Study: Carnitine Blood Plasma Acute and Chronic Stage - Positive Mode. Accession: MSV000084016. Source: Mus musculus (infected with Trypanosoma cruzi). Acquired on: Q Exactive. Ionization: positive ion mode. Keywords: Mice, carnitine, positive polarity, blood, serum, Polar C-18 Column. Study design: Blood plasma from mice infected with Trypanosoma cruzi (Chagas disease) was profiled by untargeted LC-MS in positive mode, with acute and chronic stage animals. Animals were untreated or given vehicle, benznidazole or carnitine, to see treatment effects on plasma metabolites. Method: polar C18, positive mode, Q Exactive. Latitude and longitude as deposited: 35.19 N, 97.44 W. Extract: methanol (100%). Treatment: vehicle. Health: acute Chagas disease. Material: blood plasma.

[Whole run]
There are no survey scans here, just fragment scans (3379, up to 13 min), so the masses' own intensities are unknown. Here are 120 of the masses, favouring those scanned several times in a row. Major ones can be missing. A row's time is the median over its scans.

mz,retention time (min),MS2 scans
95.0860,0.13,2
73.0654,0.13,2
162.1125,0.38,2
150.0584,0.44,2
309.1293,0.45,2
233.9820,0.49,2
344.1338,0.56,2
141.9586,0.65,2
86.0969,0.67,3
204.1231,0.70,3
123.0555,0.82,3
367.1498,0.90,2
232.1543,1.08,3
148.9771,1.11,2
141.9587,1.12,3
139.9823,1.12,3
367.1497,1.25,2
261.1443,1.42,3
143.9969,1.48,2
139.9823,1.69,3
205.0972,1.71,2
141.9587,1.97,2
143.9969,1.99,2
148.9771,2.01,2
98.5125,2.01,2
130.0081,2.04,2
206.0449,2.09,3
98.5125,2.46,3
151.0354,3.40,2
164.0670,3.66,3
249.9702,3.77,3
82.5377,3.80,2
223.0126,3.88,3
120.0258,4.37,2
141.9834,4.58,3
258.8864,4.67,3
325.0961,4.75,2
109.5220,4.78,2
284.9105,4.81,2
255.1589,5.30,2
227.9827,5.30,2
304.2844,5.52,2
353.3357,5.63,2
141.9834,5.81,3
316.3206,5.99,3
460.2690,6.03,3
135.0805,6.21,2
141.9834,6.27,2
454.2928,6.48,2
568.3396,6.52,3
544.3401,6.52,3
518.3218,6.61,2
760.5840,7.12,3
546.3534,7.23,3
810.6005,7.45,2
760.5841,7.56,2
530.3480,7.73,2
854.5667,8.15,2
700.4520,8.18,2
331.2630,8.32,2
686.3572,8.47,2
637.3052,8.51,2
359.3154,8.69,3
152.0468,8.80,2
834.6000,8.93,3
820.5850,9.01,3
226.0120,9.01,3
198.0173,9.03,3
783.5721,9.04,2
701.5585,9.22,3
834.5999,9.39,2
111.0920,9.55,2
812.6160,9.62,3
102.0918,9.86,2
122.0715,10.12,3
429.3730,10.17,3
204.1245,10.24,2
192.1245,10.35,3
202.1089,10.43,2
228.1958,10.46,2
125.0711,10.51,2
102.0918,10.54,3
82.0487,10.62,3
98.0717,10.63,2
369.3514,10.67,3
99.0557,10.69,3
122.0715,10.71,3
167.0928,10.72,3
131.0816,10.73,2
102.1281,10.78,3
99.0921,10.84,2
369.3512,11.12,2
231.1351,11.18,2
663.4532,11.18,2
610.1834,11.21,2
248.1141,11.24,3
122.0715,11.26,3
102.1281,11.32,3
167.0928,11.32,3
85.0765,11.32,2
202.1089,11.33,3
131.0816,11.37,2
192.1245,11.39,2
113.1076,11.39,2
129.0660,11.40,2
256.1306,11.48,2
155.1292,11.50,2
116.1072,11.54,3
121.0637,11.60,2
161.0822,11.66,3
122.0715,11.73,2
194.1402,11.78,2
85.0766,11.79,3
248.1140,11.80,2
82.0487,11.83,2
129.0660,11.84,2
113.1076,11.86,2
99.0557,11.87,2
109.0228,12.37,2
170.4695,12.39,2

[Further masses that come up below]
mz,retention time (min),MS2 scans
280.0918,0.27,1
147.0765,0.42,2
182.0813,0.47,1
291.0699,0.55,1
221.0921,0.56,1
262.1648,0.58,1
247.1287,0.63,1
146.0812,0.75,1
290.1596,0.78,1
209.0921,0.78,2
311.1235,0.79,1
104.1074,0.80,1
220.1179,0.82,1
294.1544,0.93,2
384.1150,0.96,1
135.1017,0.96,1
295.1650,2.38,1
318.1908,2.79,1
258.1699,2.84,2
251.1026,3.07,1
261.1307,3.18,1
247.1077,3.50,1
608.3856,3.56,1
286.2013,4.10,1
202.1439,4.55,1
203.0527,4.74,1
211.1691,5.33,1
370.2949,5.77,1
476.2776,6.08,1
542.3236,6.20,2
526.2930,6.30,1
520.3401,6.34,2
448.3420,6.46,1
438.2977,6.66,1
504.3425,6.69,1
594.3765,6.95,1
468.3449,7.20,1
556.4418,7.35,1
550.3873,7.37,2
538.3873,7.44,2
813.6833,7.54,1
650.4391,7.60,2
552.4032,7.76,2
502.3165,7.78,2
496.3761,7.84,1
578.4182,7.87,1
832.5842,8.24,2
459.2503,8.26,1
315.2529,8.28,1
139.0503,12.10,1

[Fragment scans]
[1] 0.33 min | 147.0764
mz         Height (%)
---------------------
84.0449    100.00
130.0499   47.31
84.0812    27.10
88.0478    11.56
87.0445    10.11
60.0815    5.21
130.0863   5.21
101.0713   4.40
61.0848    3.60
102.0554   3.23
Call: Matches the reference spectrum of Glutamine. Formula C5H10N2O3, ion [M+H]+, structure N=C(O)CCC(N)C(=O)O. (Organic acids and derivatives > Carboxylic acids and derivatives).
Peaks: 84.0449 C4H6NO+ (CH5NO2 lost); 101.0713 C4H9N2O+ (CH2O2 lost); 102.0554 C4H8NO2+ (CH3NO lost); 130.0499 C5H8NO3+ (NH3 lost)

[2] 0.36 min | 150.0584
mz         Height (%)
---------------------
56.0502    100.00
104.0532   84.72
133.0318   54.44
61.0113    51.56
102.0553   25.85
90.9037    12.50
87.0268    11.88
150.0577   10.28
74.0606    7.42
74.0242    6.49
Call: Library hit: Methionine; C5H11NO2S; [M+H]+; CSCCC(N)C(=O)O. Class: Carboxylic acids and derivatives.
Peaks: 56.0502 C3H6N+ (C2H6O2S lost); 61.0113 C2H5S+ (C3H7NO2 lost); 74.0242 C2H4NO2+ (C3H8S lost); 74.0606 C3H8NO+ (C2H4OS lost); 87.0268 C4H7S+ (CH5NO2 lost); 102.0553 C4H8NO2+ (CH4S lost); 104.0532 C4H10NS+ (CH2O2 lost); 133.0318 C5H9O2S+ (NH3 lost); 150.0577 precursor

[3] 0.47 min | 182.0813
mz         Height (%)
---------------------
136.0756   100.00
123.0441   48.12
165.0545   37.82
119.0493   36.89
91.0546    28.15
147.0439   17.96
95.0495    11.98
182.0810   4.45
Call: [M+H]+ of Tyrosine (C9H11NO3); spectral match. NC(Cc1ccc(O)cc1)C(=O)O. (Organic acids and derivatives > Carboxylic acids and derivatives).
Peaks: 91.0546 C7H7+ (C2H5NO3 lost); 95.0495 C6H7O+ (C3H5NO2 lost); 119.0493 C8H7O+ (CH5NO2 lost); 123.0441 C7H7O2+ (C2H5NO lost); 136.0756 C8H10NO+ (CH2O2 lost); 147.0439 C9H7O2+ (H2O + NH3 lost); 165.0545 C9H9O3+ (NH3 lost); 182.0810 precursor

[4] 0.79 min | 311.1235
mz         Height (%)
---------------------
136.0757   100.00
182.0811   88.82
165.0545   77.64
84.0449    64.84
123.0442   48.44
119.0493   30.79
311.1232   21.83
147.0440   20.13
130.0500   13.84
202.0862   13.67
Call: [M+H]+ of Glutamyltyrosine (C14H18N2O6); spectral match. C(=O)(O)C(N)CCC(=O)NC(Cc1ccc(O)cc1)C(=O)O. Compound class: Organic acids and derivatives / Carboxylic acids and derivatives.
Peaks: 84.0449 C4H6NO+; 119.0493 C8H7O+; 123.0442 C7H7O2+; 130.0500 C5H8NO3+; 136.0757 C8H10NO+ tyrosine immonium; 147.0440 C9H7O2+; 165.0545 C9H9O3+; 182.0811 C9H12NO3+; 202.0862 C12H12NO2+; 311.1232 precursor

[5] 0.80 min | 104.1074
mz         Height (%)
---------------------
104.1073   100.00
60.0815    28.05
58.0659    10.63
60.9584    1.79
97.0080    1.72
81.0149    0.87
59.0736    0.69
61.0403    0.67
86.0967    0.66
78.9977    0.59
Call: C5H14NO, seen as [M]+; assigned to Choline, C[N+](C)(C)CCO. Estimated probability 0.96. Class: Organonitrogen compounds.
Ranked candidates for C5H14NO [M]+: 96% Choline, C[N+](C)(C)CCO; 4% something else
Peaks: 58.0659 C3H8N+ dimethyliminium; 60.0815 C3H10N+ protonated trimethylamine; 104.1073 precursor

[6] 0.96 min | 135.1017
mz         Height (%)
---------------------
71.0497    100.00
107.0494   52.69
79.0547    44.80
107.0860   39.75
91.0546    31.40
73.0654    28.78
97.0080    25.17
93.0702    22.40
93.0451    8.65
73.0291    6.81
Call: Likely 2-(2-Ethoxyethoxy)ethanol, CCOCCOCCO (C6H14O3, [M+H]+).

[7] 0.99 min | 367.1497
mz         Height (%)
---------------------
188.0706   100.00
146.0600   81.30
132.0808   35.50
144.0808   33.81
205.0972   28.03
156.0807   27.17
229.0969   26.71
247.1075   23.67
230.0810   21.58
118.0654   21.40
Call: [M+H]+ of C17H22N2O7; best candidate, uncertain: Tryptophan 2-C-mannoside, NC(Cc1c(C2OC(CO)C(O)C(O)C2O)[nH]c2ccccc12)C(=O)O. Estimated probability 0.55.
Ranked candidates for C17H22N2O7 [M+H]+: 55% Tryptophan 2-C-mannoside, NC(Cc1c(C2OC(CO)C(O)C(O)C2O)[nH]c2ccccc12)C(=O)O; 16% 1-beta-D-Glucopyranosyl-L-tryptophan, NC(Cc1cn(C2OC(CO)C(O)C(O)C2O)c2ccccc12)C(=O)O; 29% something else
Peaks: 118.0654 C8H8N+; 132.0808 C9H10N+; 144.0808 C10H10N+; 146.0600 C9H8NO+; 156.0807 C11H10N+; 188.0706 C11H10NO2+; 205.0972 C11H13N2O2+; 229.0969 C13H13N2O2+; 230.0810 C13H12NO3+; 247.1075 C13H15N2O3+

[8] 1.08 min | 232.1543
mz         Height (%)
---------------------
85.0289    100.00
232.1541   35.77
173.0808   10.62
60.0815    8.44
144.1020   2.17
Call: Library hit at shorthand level: CAR 4:0 | C11H22NO4 | [M]+. Branching and the place of the chain on the backbone are not determined. Compound class: acylcarnitine.
Peaks: 60.0815 C3H10N+; 85.0289 C4H5O2+; 144.1020 C7H14NO2+ (C4H8O2 lost); 173.0808 C8H13O4+ (C3H9N lost); 232.1541 precursor

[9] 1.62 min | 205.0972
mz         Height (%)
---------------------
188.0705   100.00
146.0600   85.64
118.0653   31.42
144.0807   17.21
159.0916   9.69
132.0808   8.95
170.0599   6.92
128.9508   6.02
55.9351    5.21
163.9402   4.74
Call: Putatively Tryptophan (C11H12N2O2, [M+H]+): NC(Cc1c[nH]c2ccccc12)C(=O)O Could also be O=C(O)CNCc1c[nH]c2ccccc12. Belongs to Organoheterocyclic compounds > Indoles and derivatives.
Peaks: 118.0653 C8H8N+ (C3H5NO2 lost); 132.0808 C9H10N+ (C2H3NO2 lost); 144.0807 C10H10N+ (CH3NO2 lost); 146.0600 C9H8NO+ (C2H5NO lost); 159.0916 C10H11N2+ (CH2O2 lost); 170.0599 C11H8NO+ (H2O + NH3 lost); 188.0705 C11H10NO2+ (NH3 lost)

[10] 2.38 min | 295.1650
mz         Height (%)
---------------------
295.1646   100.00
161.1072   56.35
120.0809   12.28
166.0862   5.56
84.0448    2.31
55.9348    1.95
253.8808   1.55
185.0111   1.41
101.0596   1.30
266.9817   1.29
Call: [M+H]+ of C15H22N2O4; probably H-Tyr-Leu-OH, CC(C)CC(NC(=O)C(N)Cc1ccc(O)cc1)C(=O)O or a near isomer. Estimated probability 0.78. Class: Carboxylic acids and derivatives. This scan alone may not settle the call.
Ranked candidates for C15H22N2O4 [M+H]+: 33% H-Tyr-Leu-OH, CC(C)CC(NC(=O)C(N)Cc1ccc(O)cc1)C(=O)O; 8% H-Tyr-Ile-OH, CCC(C)C(NC(=O)C(N)Cc1ccc(O)cc1)C(=O)O; 59% something else
Peaks: 84.0448 C4H6NO+; 120.0809 C8H10N+; 161.1072 C10H13N2+; 166.0862 C9H12NO2+; 295.1646 precursor

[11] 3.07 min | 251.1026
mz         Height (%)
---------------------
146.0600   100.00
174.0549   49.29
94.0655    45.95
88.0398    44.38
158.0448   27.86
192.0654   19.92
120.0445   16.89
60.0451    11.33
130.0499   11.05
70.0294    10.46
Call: [M+H]+ of C12H14N2O4; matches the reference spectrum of CC(=O)NC(CC(=O)c1ccccc1N)C(=O)O.
Peaks: 60.0451 C2H6NO+; 70.0294 C3H4NO+; 88.0398 C3H6NO2+; 94.0655 C6H8N+; 120.0445 C7H6NO+; 130.0499 C5H8NO3+; 146.0600 C9H8NO+; 158.0448 C6H8NO4+ (C6H7N lost); 174.0549 C10H8NO2+ (C2H7NO2 lost); 192.0654 C10H10NO3+ (C2H5NO lost)

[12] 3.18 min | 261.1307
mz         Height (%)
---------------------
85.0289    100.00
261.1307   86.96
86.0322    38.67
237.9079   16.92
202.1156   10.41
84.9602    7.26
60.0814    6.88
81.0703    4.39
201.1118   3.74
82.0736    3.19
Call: Likely pentaethylene glycol, OCCOCCOCCOCCOCCO (C10H22O6, [M+Na]+). Estimated probability 0.76. Class: Organooxygen compounds. This ion alone may not settle the call.
Peaks: 81.0703 C6H9+; 85.0289 C4H5O2+; 261.1307 precursor

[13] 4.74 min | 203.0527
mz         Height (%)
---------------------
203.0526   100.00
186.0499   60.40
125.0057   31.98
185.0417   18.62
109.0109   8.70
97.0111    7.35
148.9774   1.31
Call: [M+H]+ of C12H10OS; best candidate, uncertain: Diphenylsulfoxide, [O-][S+](c1ccccc1)c1ccccc1. Estimated probability 0.66. Class: Benzene and substituted derivatives.
Ranked candidates for C12H10OS [M+H]+: 66% Diphenylsulfoxide, [O-][S+](c1ccccc1)c1ccccc1; 34% something else
Peaks: 97.0111 C5H5S+; 109.0109 C6H5S+ (C6H6O lost); 125.0057 C6H5OS+ (C6H6 lost); 185.0417 C12H9S+ (H2O lost); 186.0499 C12H10S+•; 203.0526 precursor

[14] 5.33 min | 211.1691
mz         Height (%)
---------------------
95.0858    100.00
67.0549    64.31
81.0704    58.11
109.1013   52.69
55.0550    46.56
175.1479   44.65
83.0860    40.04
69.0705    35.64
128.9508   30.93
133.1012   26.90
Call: Probably FA 13:1;O, C13H24O3, as [M+H-H2O]+. Estimated probability 0.73.
Peaks: 55.0550 C4H7+; 67.0549 C5H7+; 69.0705 C5H9+; 81.0704 C6H9+; 83.0860 C6H11+; 95.0858 C7H11+; 109.1013 C8H13+; 133.1012 C10H13+; 175.1479 C13H19+ (2 H2O lost)

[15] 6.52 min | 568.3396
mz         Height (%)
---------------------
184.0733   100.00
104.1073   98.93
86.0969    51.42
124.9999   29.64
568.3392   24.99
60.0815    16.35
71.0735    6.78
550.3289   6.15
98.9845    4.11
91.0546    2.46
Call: Fragments are those of a lysophosphatidylcholine. Mass fits LPC 22:6, C30H50NO7P, as [M+H]+.
Peaks: 60.0815 C3H10N+; 86.0969 C5H12N+; 98.9845 H4O4P+; 104.1073 C5H14NO+; 124.9999 C2H6O4P+; 184.0733 C5H15NO4P+; 550.3289 C30H49NO6P+ (H2O lost); 568.3392 precursor

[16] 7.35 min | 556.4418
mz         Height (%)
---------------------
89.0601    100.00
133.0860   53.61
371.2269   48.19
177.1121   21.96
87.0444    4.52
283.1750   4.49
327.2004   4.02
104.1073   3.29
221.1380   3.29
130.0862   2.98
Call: [M+NH4]+ of C28H58O9; probably Octaethylene glycol monododecyl ether, CCCCCCCCCCCCOCCOCCOCCOCCOCCOCCOCCOCCO or a near isomer. Estimated probability 0.74. Class: Organooxygen compounds.
Peaks: 87.0444 C4H7O2+; 89.0601 C4H9O2+; 133.0860 C6H13O3+; 177.1121 C8H17O4+; 283.1750 C12H27O7+

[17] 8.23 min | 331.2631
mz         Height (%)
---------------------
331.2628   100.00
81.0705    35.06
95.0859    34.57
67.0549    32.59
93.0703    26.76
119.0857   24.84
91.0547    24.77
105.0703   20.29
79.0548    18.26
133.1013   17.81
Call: A weak lead: FA 22:4;O, C22H36O3, [M+H-H2O]+. Estimated probability 0.83.
Peaks: 67.0549 C5H7+; 79.0548 C6H7+; 81.0705 C6H9+; 91.0547 C7H7+; 93.0703 C7H9+; 95.0859 C7H11+; 105.0703 C8H9+; 119.0857 C9H11+; 133.1013 C10H13+; 331.2628 precursor

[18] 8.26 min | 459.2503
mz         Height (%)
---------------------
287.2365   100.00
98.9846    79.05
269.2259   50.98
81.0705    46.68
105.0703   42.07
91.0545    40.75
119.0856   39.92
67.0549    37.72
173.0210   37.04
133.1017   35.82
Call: A weak lead: LPA 20:4, C23H39O7P, [M+H]+. Estimated probability 0.64.
Peaks: 67.0549 C5H7+; 81.0705 C6H9+; 91.0545 C7H7+; 98.9846 H4O4P+; 105.0703 C8H9+; 119.0856 C9H11+; 133.1017 C10H13+; 173.0210 C3H10O6P+; 287.2365 C20H31O+

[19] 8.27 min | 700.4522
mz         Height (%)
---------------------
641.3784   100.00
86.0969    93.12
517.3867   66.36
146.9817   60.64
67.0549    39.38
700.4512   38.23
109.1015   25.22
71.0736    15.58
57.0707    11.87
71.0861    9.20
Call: Probably PC 27:1;O, C35H68NO9P, as [M+Na]+. Estimated probability 0.74.
Peaks: 57.0707 C4H9+; 67.0549 C5H7+; 71.0861 C5H11+; 86.0969 C5H12N+; 109.1015 C8H13+; 146.9817 C2H5NaO4P+; 517.3867 C30H54NaO5+; 641.3784 C32H59NaO9P+ (C3H9N lost); 700.4512 precursor

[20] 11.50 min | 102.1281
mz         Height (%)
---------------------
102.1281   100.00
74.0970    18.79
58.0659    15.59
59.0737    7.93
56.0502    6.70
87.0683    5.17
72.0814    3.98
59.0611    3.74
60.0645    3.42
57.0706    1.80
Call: [M+H]+ of C6H15N; best candidate, uncertain: Triethylamine, CCN(CC)CC. Estimated probability 0.58. Class: Organonitrogen compounds.
Ranked candidates for C6H15N [M+H]+: 58% Triethylamine, CCN(CC)CC; 4% N,N-dimethylbutylamine, CCCCN(C)C; 3% hexylamine, CCCCCCN; 35% something else
Peaks: 57.0706 C4H9+ (C2H7N lost); 58.0659 C3H8N+ (C3H8 lost); 72.0814 C4H10N+ (C2H6 lost); 74.0970 C4H12N+ (C2H4 lost); 102.1281 precursor

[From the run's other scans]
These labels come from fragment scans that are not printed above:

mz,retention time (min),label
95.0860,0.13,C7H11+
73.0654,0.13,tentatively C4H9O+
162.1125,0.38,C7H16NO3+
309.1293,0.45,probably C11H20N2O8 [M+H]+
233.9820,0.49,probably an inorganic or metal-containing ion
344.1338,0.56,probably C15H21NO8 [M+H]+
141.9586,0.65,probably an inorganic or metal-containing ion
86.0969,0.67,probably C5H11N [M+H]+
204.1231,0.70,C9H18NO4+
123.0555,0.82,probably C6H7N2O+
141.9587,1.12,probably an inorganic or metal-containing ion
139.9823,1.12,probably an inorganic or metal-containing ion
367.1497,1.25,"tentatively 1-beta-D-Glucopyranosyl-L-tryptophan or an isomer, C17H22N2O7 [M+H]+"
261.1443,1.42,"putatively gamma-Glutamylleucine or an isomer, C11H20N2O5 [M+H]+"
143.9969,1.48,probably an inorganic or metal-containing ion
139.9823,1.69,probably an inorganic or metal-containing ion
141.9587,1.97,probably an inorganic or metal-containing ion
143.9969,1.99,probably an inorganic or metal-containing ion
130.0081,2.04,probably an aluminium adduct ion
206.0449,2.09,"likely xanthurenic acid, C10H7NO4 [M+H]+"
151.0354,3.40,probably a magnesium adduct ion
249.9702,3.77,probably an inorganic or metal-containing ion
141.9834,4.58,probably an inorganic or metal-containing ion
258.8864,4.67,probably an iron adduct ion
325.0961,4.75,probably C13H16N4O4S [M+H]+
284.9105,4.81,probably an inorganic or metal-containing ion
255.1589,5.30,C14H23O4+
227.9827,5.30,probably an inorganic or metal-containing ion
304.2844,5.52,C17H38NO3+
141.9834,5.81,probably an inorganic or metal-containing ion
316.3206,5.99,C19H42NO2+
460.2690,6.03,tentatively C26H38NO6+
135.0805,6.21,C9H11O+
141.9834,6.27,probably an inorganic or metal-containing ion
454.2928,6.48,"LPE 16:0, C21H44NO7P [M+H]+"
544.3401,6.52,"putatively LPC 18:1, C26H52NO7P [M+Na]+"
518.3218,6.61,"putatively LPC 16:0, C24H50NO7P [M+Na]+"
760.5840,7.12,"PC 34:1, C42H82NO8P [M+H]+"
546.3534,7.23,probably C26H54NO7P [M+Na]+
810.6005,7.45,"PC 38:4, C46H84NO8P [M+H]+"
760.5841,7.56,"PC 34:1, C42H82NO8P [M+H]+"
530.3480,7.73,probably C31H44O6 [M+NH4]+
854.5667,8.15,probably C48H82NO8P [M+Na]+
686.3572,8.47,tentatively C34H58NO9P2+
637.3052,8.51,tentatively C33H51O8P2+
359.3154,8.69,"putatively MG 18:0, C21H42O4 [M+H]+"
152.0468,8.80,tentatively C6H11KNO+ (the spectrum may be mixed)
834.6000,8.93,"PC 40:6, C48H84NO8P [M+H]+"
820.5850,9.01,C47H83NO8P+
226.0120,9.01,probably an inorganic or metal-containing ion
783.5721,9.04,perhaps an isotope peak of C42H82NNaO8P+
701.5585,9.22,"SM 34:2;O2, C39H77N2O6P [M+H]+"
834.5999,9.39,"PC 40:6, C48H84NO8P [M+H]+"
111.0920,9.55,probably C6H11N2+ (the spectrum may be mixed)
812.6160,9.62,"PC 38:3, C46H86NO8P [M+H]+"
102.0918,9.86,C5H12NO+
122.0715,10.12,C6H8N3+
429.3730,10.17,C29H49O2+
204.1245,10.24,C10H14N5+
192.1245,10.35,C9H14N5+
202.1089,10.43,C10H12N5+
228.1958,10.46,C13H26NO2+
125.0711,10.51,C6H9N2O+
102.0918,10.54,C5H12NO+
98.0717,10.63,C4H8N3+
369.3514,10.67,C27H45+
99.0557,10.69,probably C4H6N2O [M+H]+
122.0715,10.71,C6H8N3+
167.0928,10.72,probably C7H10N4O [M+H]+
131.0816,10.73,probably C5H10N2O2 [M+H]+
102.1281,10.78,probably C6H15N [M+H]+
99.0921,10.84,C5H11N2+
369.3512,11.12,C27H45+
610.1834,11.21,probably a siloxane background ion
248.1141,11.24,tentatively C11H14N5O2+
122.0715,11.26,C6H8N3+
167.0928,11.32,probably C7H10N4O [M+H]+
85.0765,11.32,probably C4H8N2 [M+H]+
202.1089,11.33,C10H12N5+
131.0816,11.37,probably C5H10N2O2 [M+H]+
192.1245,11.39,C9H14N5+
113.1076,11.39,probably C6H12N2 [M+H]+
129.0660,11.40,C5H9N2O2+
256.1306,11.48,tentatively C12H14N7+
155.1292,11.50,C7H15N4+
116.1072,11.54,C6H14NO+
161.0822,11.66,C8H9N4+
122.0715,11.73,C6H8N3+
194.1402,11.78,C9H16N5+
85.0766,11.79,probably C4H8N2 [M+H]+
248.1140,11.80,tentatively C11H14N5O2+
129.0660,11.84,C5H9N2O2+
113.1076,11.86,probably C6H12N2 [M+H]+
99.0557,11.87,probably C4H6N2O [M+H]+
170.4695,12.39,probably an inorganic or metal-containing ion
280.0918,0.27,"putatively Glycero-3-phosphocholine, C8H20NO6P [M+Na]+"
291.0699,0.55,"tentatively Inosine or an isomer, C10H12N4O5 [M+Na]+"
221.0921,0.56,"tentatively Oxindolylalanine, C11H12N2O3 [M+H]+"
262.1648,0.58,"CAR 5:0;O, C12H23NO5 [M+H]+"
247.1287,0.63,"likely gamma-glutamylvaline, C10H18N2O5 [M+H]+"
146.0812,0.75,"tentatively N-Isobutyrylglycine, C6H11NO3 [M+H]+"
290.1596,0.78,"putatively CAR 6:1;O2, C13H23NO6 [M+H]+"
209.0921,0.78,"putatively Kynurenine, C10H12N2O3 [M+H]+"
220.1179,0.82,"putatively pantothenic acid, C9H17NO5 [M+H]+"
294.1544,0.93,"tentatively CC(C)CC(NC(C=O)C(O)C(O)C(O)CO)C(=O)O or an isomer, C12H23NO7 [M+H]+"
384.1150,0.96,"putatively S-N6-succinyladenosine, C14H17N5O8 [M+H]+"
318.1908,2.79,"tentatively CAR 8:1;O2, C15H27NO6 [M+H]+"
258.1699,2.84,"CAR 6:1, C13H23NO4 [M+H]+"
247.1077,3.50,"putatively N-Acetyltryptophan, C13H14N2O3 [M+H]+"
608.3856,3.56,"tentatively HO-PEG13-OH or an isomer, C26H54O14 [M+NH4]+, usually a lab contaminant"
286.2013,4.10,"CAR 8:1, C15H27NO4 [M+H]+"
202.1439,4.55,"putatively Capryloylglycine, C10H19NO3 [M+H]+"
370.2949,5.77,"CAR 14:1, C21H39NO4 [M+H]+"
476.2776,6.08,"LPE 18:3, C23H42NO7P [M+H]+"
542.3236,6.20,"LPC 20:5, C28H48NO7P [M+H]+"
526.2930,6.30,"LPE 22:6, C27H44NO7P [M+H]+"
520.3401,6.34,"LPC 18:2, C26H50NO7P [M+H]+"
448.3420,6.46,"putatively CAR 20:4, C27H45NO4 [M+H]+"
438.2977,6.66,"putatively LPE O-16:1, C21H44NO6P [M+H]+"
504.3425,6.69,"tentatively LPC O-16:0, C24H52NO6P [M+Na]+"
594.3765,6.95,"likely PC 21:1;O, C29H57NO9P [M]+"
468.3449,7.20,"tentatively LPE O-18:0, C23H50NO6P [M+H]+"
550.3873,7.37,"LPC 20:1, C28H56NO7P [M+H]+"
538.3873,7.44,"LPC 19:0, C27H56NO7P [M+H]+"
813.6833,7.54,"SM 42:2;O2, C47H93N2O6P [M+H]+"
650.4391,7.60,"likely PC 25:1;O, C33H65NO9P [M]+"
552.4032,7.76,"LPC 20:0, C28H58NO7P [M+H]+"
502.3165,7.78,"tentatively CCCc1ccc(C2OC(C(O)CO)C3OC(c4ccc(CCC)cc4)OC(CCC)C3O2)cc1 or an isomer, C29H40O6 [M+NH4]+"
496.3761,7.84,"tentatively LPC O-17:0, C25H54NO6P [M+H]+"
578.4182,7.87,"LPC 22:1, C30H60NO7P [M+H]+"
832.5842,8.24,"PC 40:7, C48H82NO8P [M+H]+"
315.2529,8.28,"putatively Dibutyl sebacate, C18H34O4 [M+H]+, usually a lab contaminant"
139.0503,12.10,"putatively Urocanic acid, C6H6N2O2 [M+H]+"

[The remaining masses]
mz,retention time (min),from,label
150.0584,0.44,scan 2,"putatively Methionine, C5H11NO2S [M+H]+"
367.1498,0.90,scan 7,"tentatively Tryptophan 2-C-mannoside, C17H22N2O7 [M+H]+"
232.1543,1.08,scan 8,"putatively CAR 4:0, C11H22NO4 [M]+"
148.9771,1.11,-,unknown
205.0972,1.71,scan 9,"putatively Tryptophan or an isomer, C11H12N2O2 [M+H]+"
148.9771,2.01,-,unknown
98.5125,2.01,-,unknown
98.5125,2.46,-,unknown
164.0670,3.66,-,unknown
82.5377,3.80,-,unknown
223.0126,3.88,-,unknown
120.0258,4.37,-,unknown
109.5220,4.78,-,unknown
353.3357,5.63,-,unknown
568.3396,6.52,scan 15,"LPC 22:6, C30H50NO7P [M+H]+"
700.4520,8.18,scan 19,"likely PC 27:1;O, C35H68NO9P [M+Na]+"
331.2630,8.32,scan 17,"tentatively FA 22:4;O, C22H36O3 [M+H-H2O]+"
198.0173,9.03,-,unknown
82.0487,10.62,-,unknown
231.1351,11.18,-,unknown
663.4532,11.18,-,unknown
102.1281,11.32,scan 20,"tentatively Triethylamine, C6H15N [M+H]+, usually a lab contaminant"
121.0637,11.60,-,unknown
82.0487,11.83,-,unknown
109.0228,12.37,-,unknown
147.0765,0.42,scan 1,"putatively Glutamine, C5H10N2O3 [M+H]+"
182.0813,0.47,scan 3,"putatively Tyrosine, C9H11NO3 [M+H]+"
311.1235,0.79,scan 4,"putatively Glutamyltyrosine, C14H18N2O6 [M+H]+"
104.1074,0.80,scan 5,"Choline, C5H14NO [M]+"
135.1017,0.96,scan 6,"likely 2-(2-Ethoxyethoxy)ethanol, C6H14O3 [M+H]+, usually a lab contaminant"
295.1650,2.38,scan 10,"likely H-Tyr-Leu-OH or an isomer, C15H22N2O4 [M+H]+"
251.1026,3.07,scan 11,"putatively CC(=O)NC(CC(=O)c1ccccc1N)C(=O)O, C12H14N2O4 [M+H]+"
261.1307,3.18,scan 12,"likely pentaethylene glycol, C10H22O6 [M+Na]+, usually a lab contaminant"
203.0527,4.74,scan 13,"tentatively Diphenylsulfoxide, C12H10OS [M+H]+, usually a lab contaminant"
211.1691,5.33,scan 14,"likely FA 13:1;O, C13H24O3 [M+H-H2O]+"
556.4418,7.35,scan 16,"likely Octaethylene glycol monododecyl ether or an isomer, C28H58O9 [M+NH4]+, usually a lab contaminant"
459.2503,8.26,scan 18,"tentatively LPA 20:4, C23H39O7P [M+H]+"

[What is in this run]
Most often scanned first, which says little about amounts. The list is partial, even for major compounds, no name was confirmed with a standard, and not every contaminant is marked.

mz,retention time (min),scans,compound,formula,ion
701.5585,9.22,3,SM 34:2;O2,C39H77N2O6P,[M+H]+
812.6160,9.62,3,PC 38:3,C46H86NO8P,[M+H]+
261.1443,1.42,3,putatively gamma-Glutamylleucine or an isomer,C11H20N2O5,[M+H]+
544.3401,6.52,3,putatively LPC 18:1,C26H52NO7P,[M+Na]+
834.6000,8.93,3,PC 40:6,C48H84NO8P,[M+H]+
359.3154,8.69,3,putatively MG 18:0,C21H42O4,[M+H]+
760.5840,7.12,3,PC 34:1,C42H82NO8P,[M+H]+
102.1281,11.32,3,"tentatively Triethylamine, usually a lab contaminant",C6H15N,[M+H]+
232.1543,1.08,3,putatively CAR 4:0,C11H22NO4,[M]+
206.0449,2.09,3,likely xanthurenic acid,C10H7NO4,[M+H]+
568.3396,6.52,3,LPC 22:6,C30H50NO7P,[M+H]+
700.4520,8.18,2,likely PC 27:1;O,C35H68NO9P,[M+Na]+
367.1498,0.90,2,tentatively Tryptophan 2-C-mannoside,C17H22N2O7,[M+H]+
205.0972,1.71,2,putatively Tryptophan or an isomer,C11H12N2O2,[M+H]+
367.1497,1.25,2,tentatively 1-beta-D-Glucopyranosyl-L-tryptophan or an isomer,C17H22N2O7,[M+H]+
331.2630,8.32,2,tentatively FA 22:4;O,C22H36O3,[M+H-H2O]+
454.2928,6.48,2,LPE 16:0,C21H44NO7P,[M+H]+
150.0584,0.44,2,putatively Methionine,C5H11NO2S,[M+H]+
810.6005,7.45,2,PC 38:4,C46H84NO8P,[M+H]+
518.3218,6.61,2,putatively LPC 16:0,C24H50NO7P,[M+Na]+
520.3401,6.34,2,LPC 18:2,C26H50NO7P,[M+H]+
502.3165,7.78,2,tentatively CCCc1ccc(C2OC(C(O)CO)C3OC(c4ccc(CCC)cc4)OC(CCC)C3O2)cc1 or an isomer,C29H40O6,[M+NH4]+
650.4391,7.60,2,likely PC 25:1;O,C33H65NO9P,[M]+
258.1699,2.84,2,CAR 6:1,C13H23NO4,[M+H]+
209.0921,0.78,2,putatively Kynurenine,C10H12N2O3,[M+H]+
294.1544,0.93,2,tentatively CC(C)CC(NC(C=O)C(O)C(O)C(O)CO)C(=O)O or an isomer,C12H23NO7,[M+H]+
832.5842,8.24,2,PC 40:7,C48H82NO8P,[M+H]+
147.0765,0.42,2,putatively Glutamine,C5H10N2O3,[M+H]+
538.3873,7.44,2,LPC 19:0,C27H56NO7P,[M+H]+
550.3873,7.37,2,LPC 20:1,C28H56NO7P,[M+H]+
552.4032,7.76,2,LPC 20:0,C28H58NO7P,[M+H]+
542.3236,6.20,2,LPC 20:5,C28H48NO7P,[M+H]+
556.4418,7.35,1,"likely Octaethylene glycol monododecyl ether or an isomer, usually a lab contaminant",C28H58O9,[M+NH4]+
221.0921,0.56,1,tentatively Oxindolylalanine,C11H12N2O3,[M+H]+
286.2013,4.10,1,CAR 8:1,C15H27NO4,[M+H]+
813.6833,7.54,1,SM 42:2;O2,C47H93N2O6P,[M+H]+
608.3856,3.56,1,"tentatively HO-PEG13-OH or an isomer, usually a lab contaminant",C26H54O14,[M+NH4]+
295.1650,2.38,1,likely H-Tyr-Leu-OH or an isomer,C15H22N2O4,[M+H]+
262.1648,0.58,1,CAR 5:0;O,C12H23NO5,[M+H]+
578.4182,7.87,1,LPC 22:1,C30H60NO7P,[M+H]+
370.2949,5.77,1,CAR 14:1,C21H39NO4,[M+H]+
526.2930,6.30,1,LPE 22:6,C27H44NO7P,[M+H]+
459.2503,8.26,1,tentatively LPA 20:4,C23H39O7P,[M+H]+
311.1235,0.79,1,putatively Glutamyltyrosine,C14H18N2O6,[M+H]+
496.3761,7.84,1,tentatively LPC O-17:0,C25H54NO6P,[M+H]+
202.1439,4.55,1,putatively Capryloylglycine,C10H19NO3,[M+H]+
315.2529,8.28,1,"putatively Dibutyl sebacate, usually a lab contaminant",C18H34O4,[M+H]+
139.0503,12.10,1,putatively Urocanic acid,C6H6N2O2,[M+H]+
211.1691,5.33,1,likely FA 13:1;O,C13H24O3,[M+H-H2O]+
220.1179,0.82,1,putatively pantothenic acid,C9H17NO5,[M+H]+
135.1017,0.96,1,"likely 2-(2-Ethoxyethoxy)ethanol, usually a lab contaminant",C6H14O3,[M+H]+
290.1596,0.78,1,putatively CAR 6:1;O2,C13H23NO6,[M+H]+
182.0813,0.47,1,putatively Tyrosine,C9H11NO3,[M+H]+
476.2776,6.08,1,LPE 18:3,C23H42NO7P,[M+H]+
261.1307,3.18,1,"likely pentaethylene glycol, usually a lab contaminant",C10H22O6,[M+Na]+
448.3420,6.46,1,putatively CAR 20:4,C27H45NO4,[M+H]+
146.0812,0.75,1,tentatively N-Isobutyrylglycine,C6H11NO3,[M+H]+
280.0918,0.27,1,putatively Glycero-3-phosphocholine,C8H20NO6P,[M+Na]+
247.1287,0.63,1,likely gamma-glutamylvaline,C10H18N2O5,[M+H]+
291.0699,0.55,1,tentatively Inosine or an isomer,C10H12N4O5,[M+Na]+
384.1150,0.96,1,putatively S-N6-succinyladenosine,C14H17N5O8,[M+H]+
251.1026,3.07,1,putatively CC(=O)NC(CC(=O)c1ccccc1N)C(=O)O,C12H14N2O4,[M+H]+
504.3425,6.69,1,tentatively LPC O-16:0,C24H52NO6P,[M+Na]+
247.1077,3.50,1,putatively N-Acetyltryptophan,C13H14N2O3,[M+H]+
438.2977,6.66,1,putatively LPE O-16:1,C21H44NO6P,[M+H]+
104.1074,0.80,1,Choline,C5H14NO,[M]+
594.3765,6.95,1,likely PC 21:1;O,C29H57NO9P,[M]+
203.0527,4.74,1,"tentatively Diphenylsulfoxide, usually a lab contaminant",C12H10OS,[M+H]+
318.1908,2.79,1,tentatively CAR 8:1;O2,C15H27NO6,[M+H]+
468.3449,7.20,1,tentatively LPE O-18:0,C23H50NO6P,[M+H]+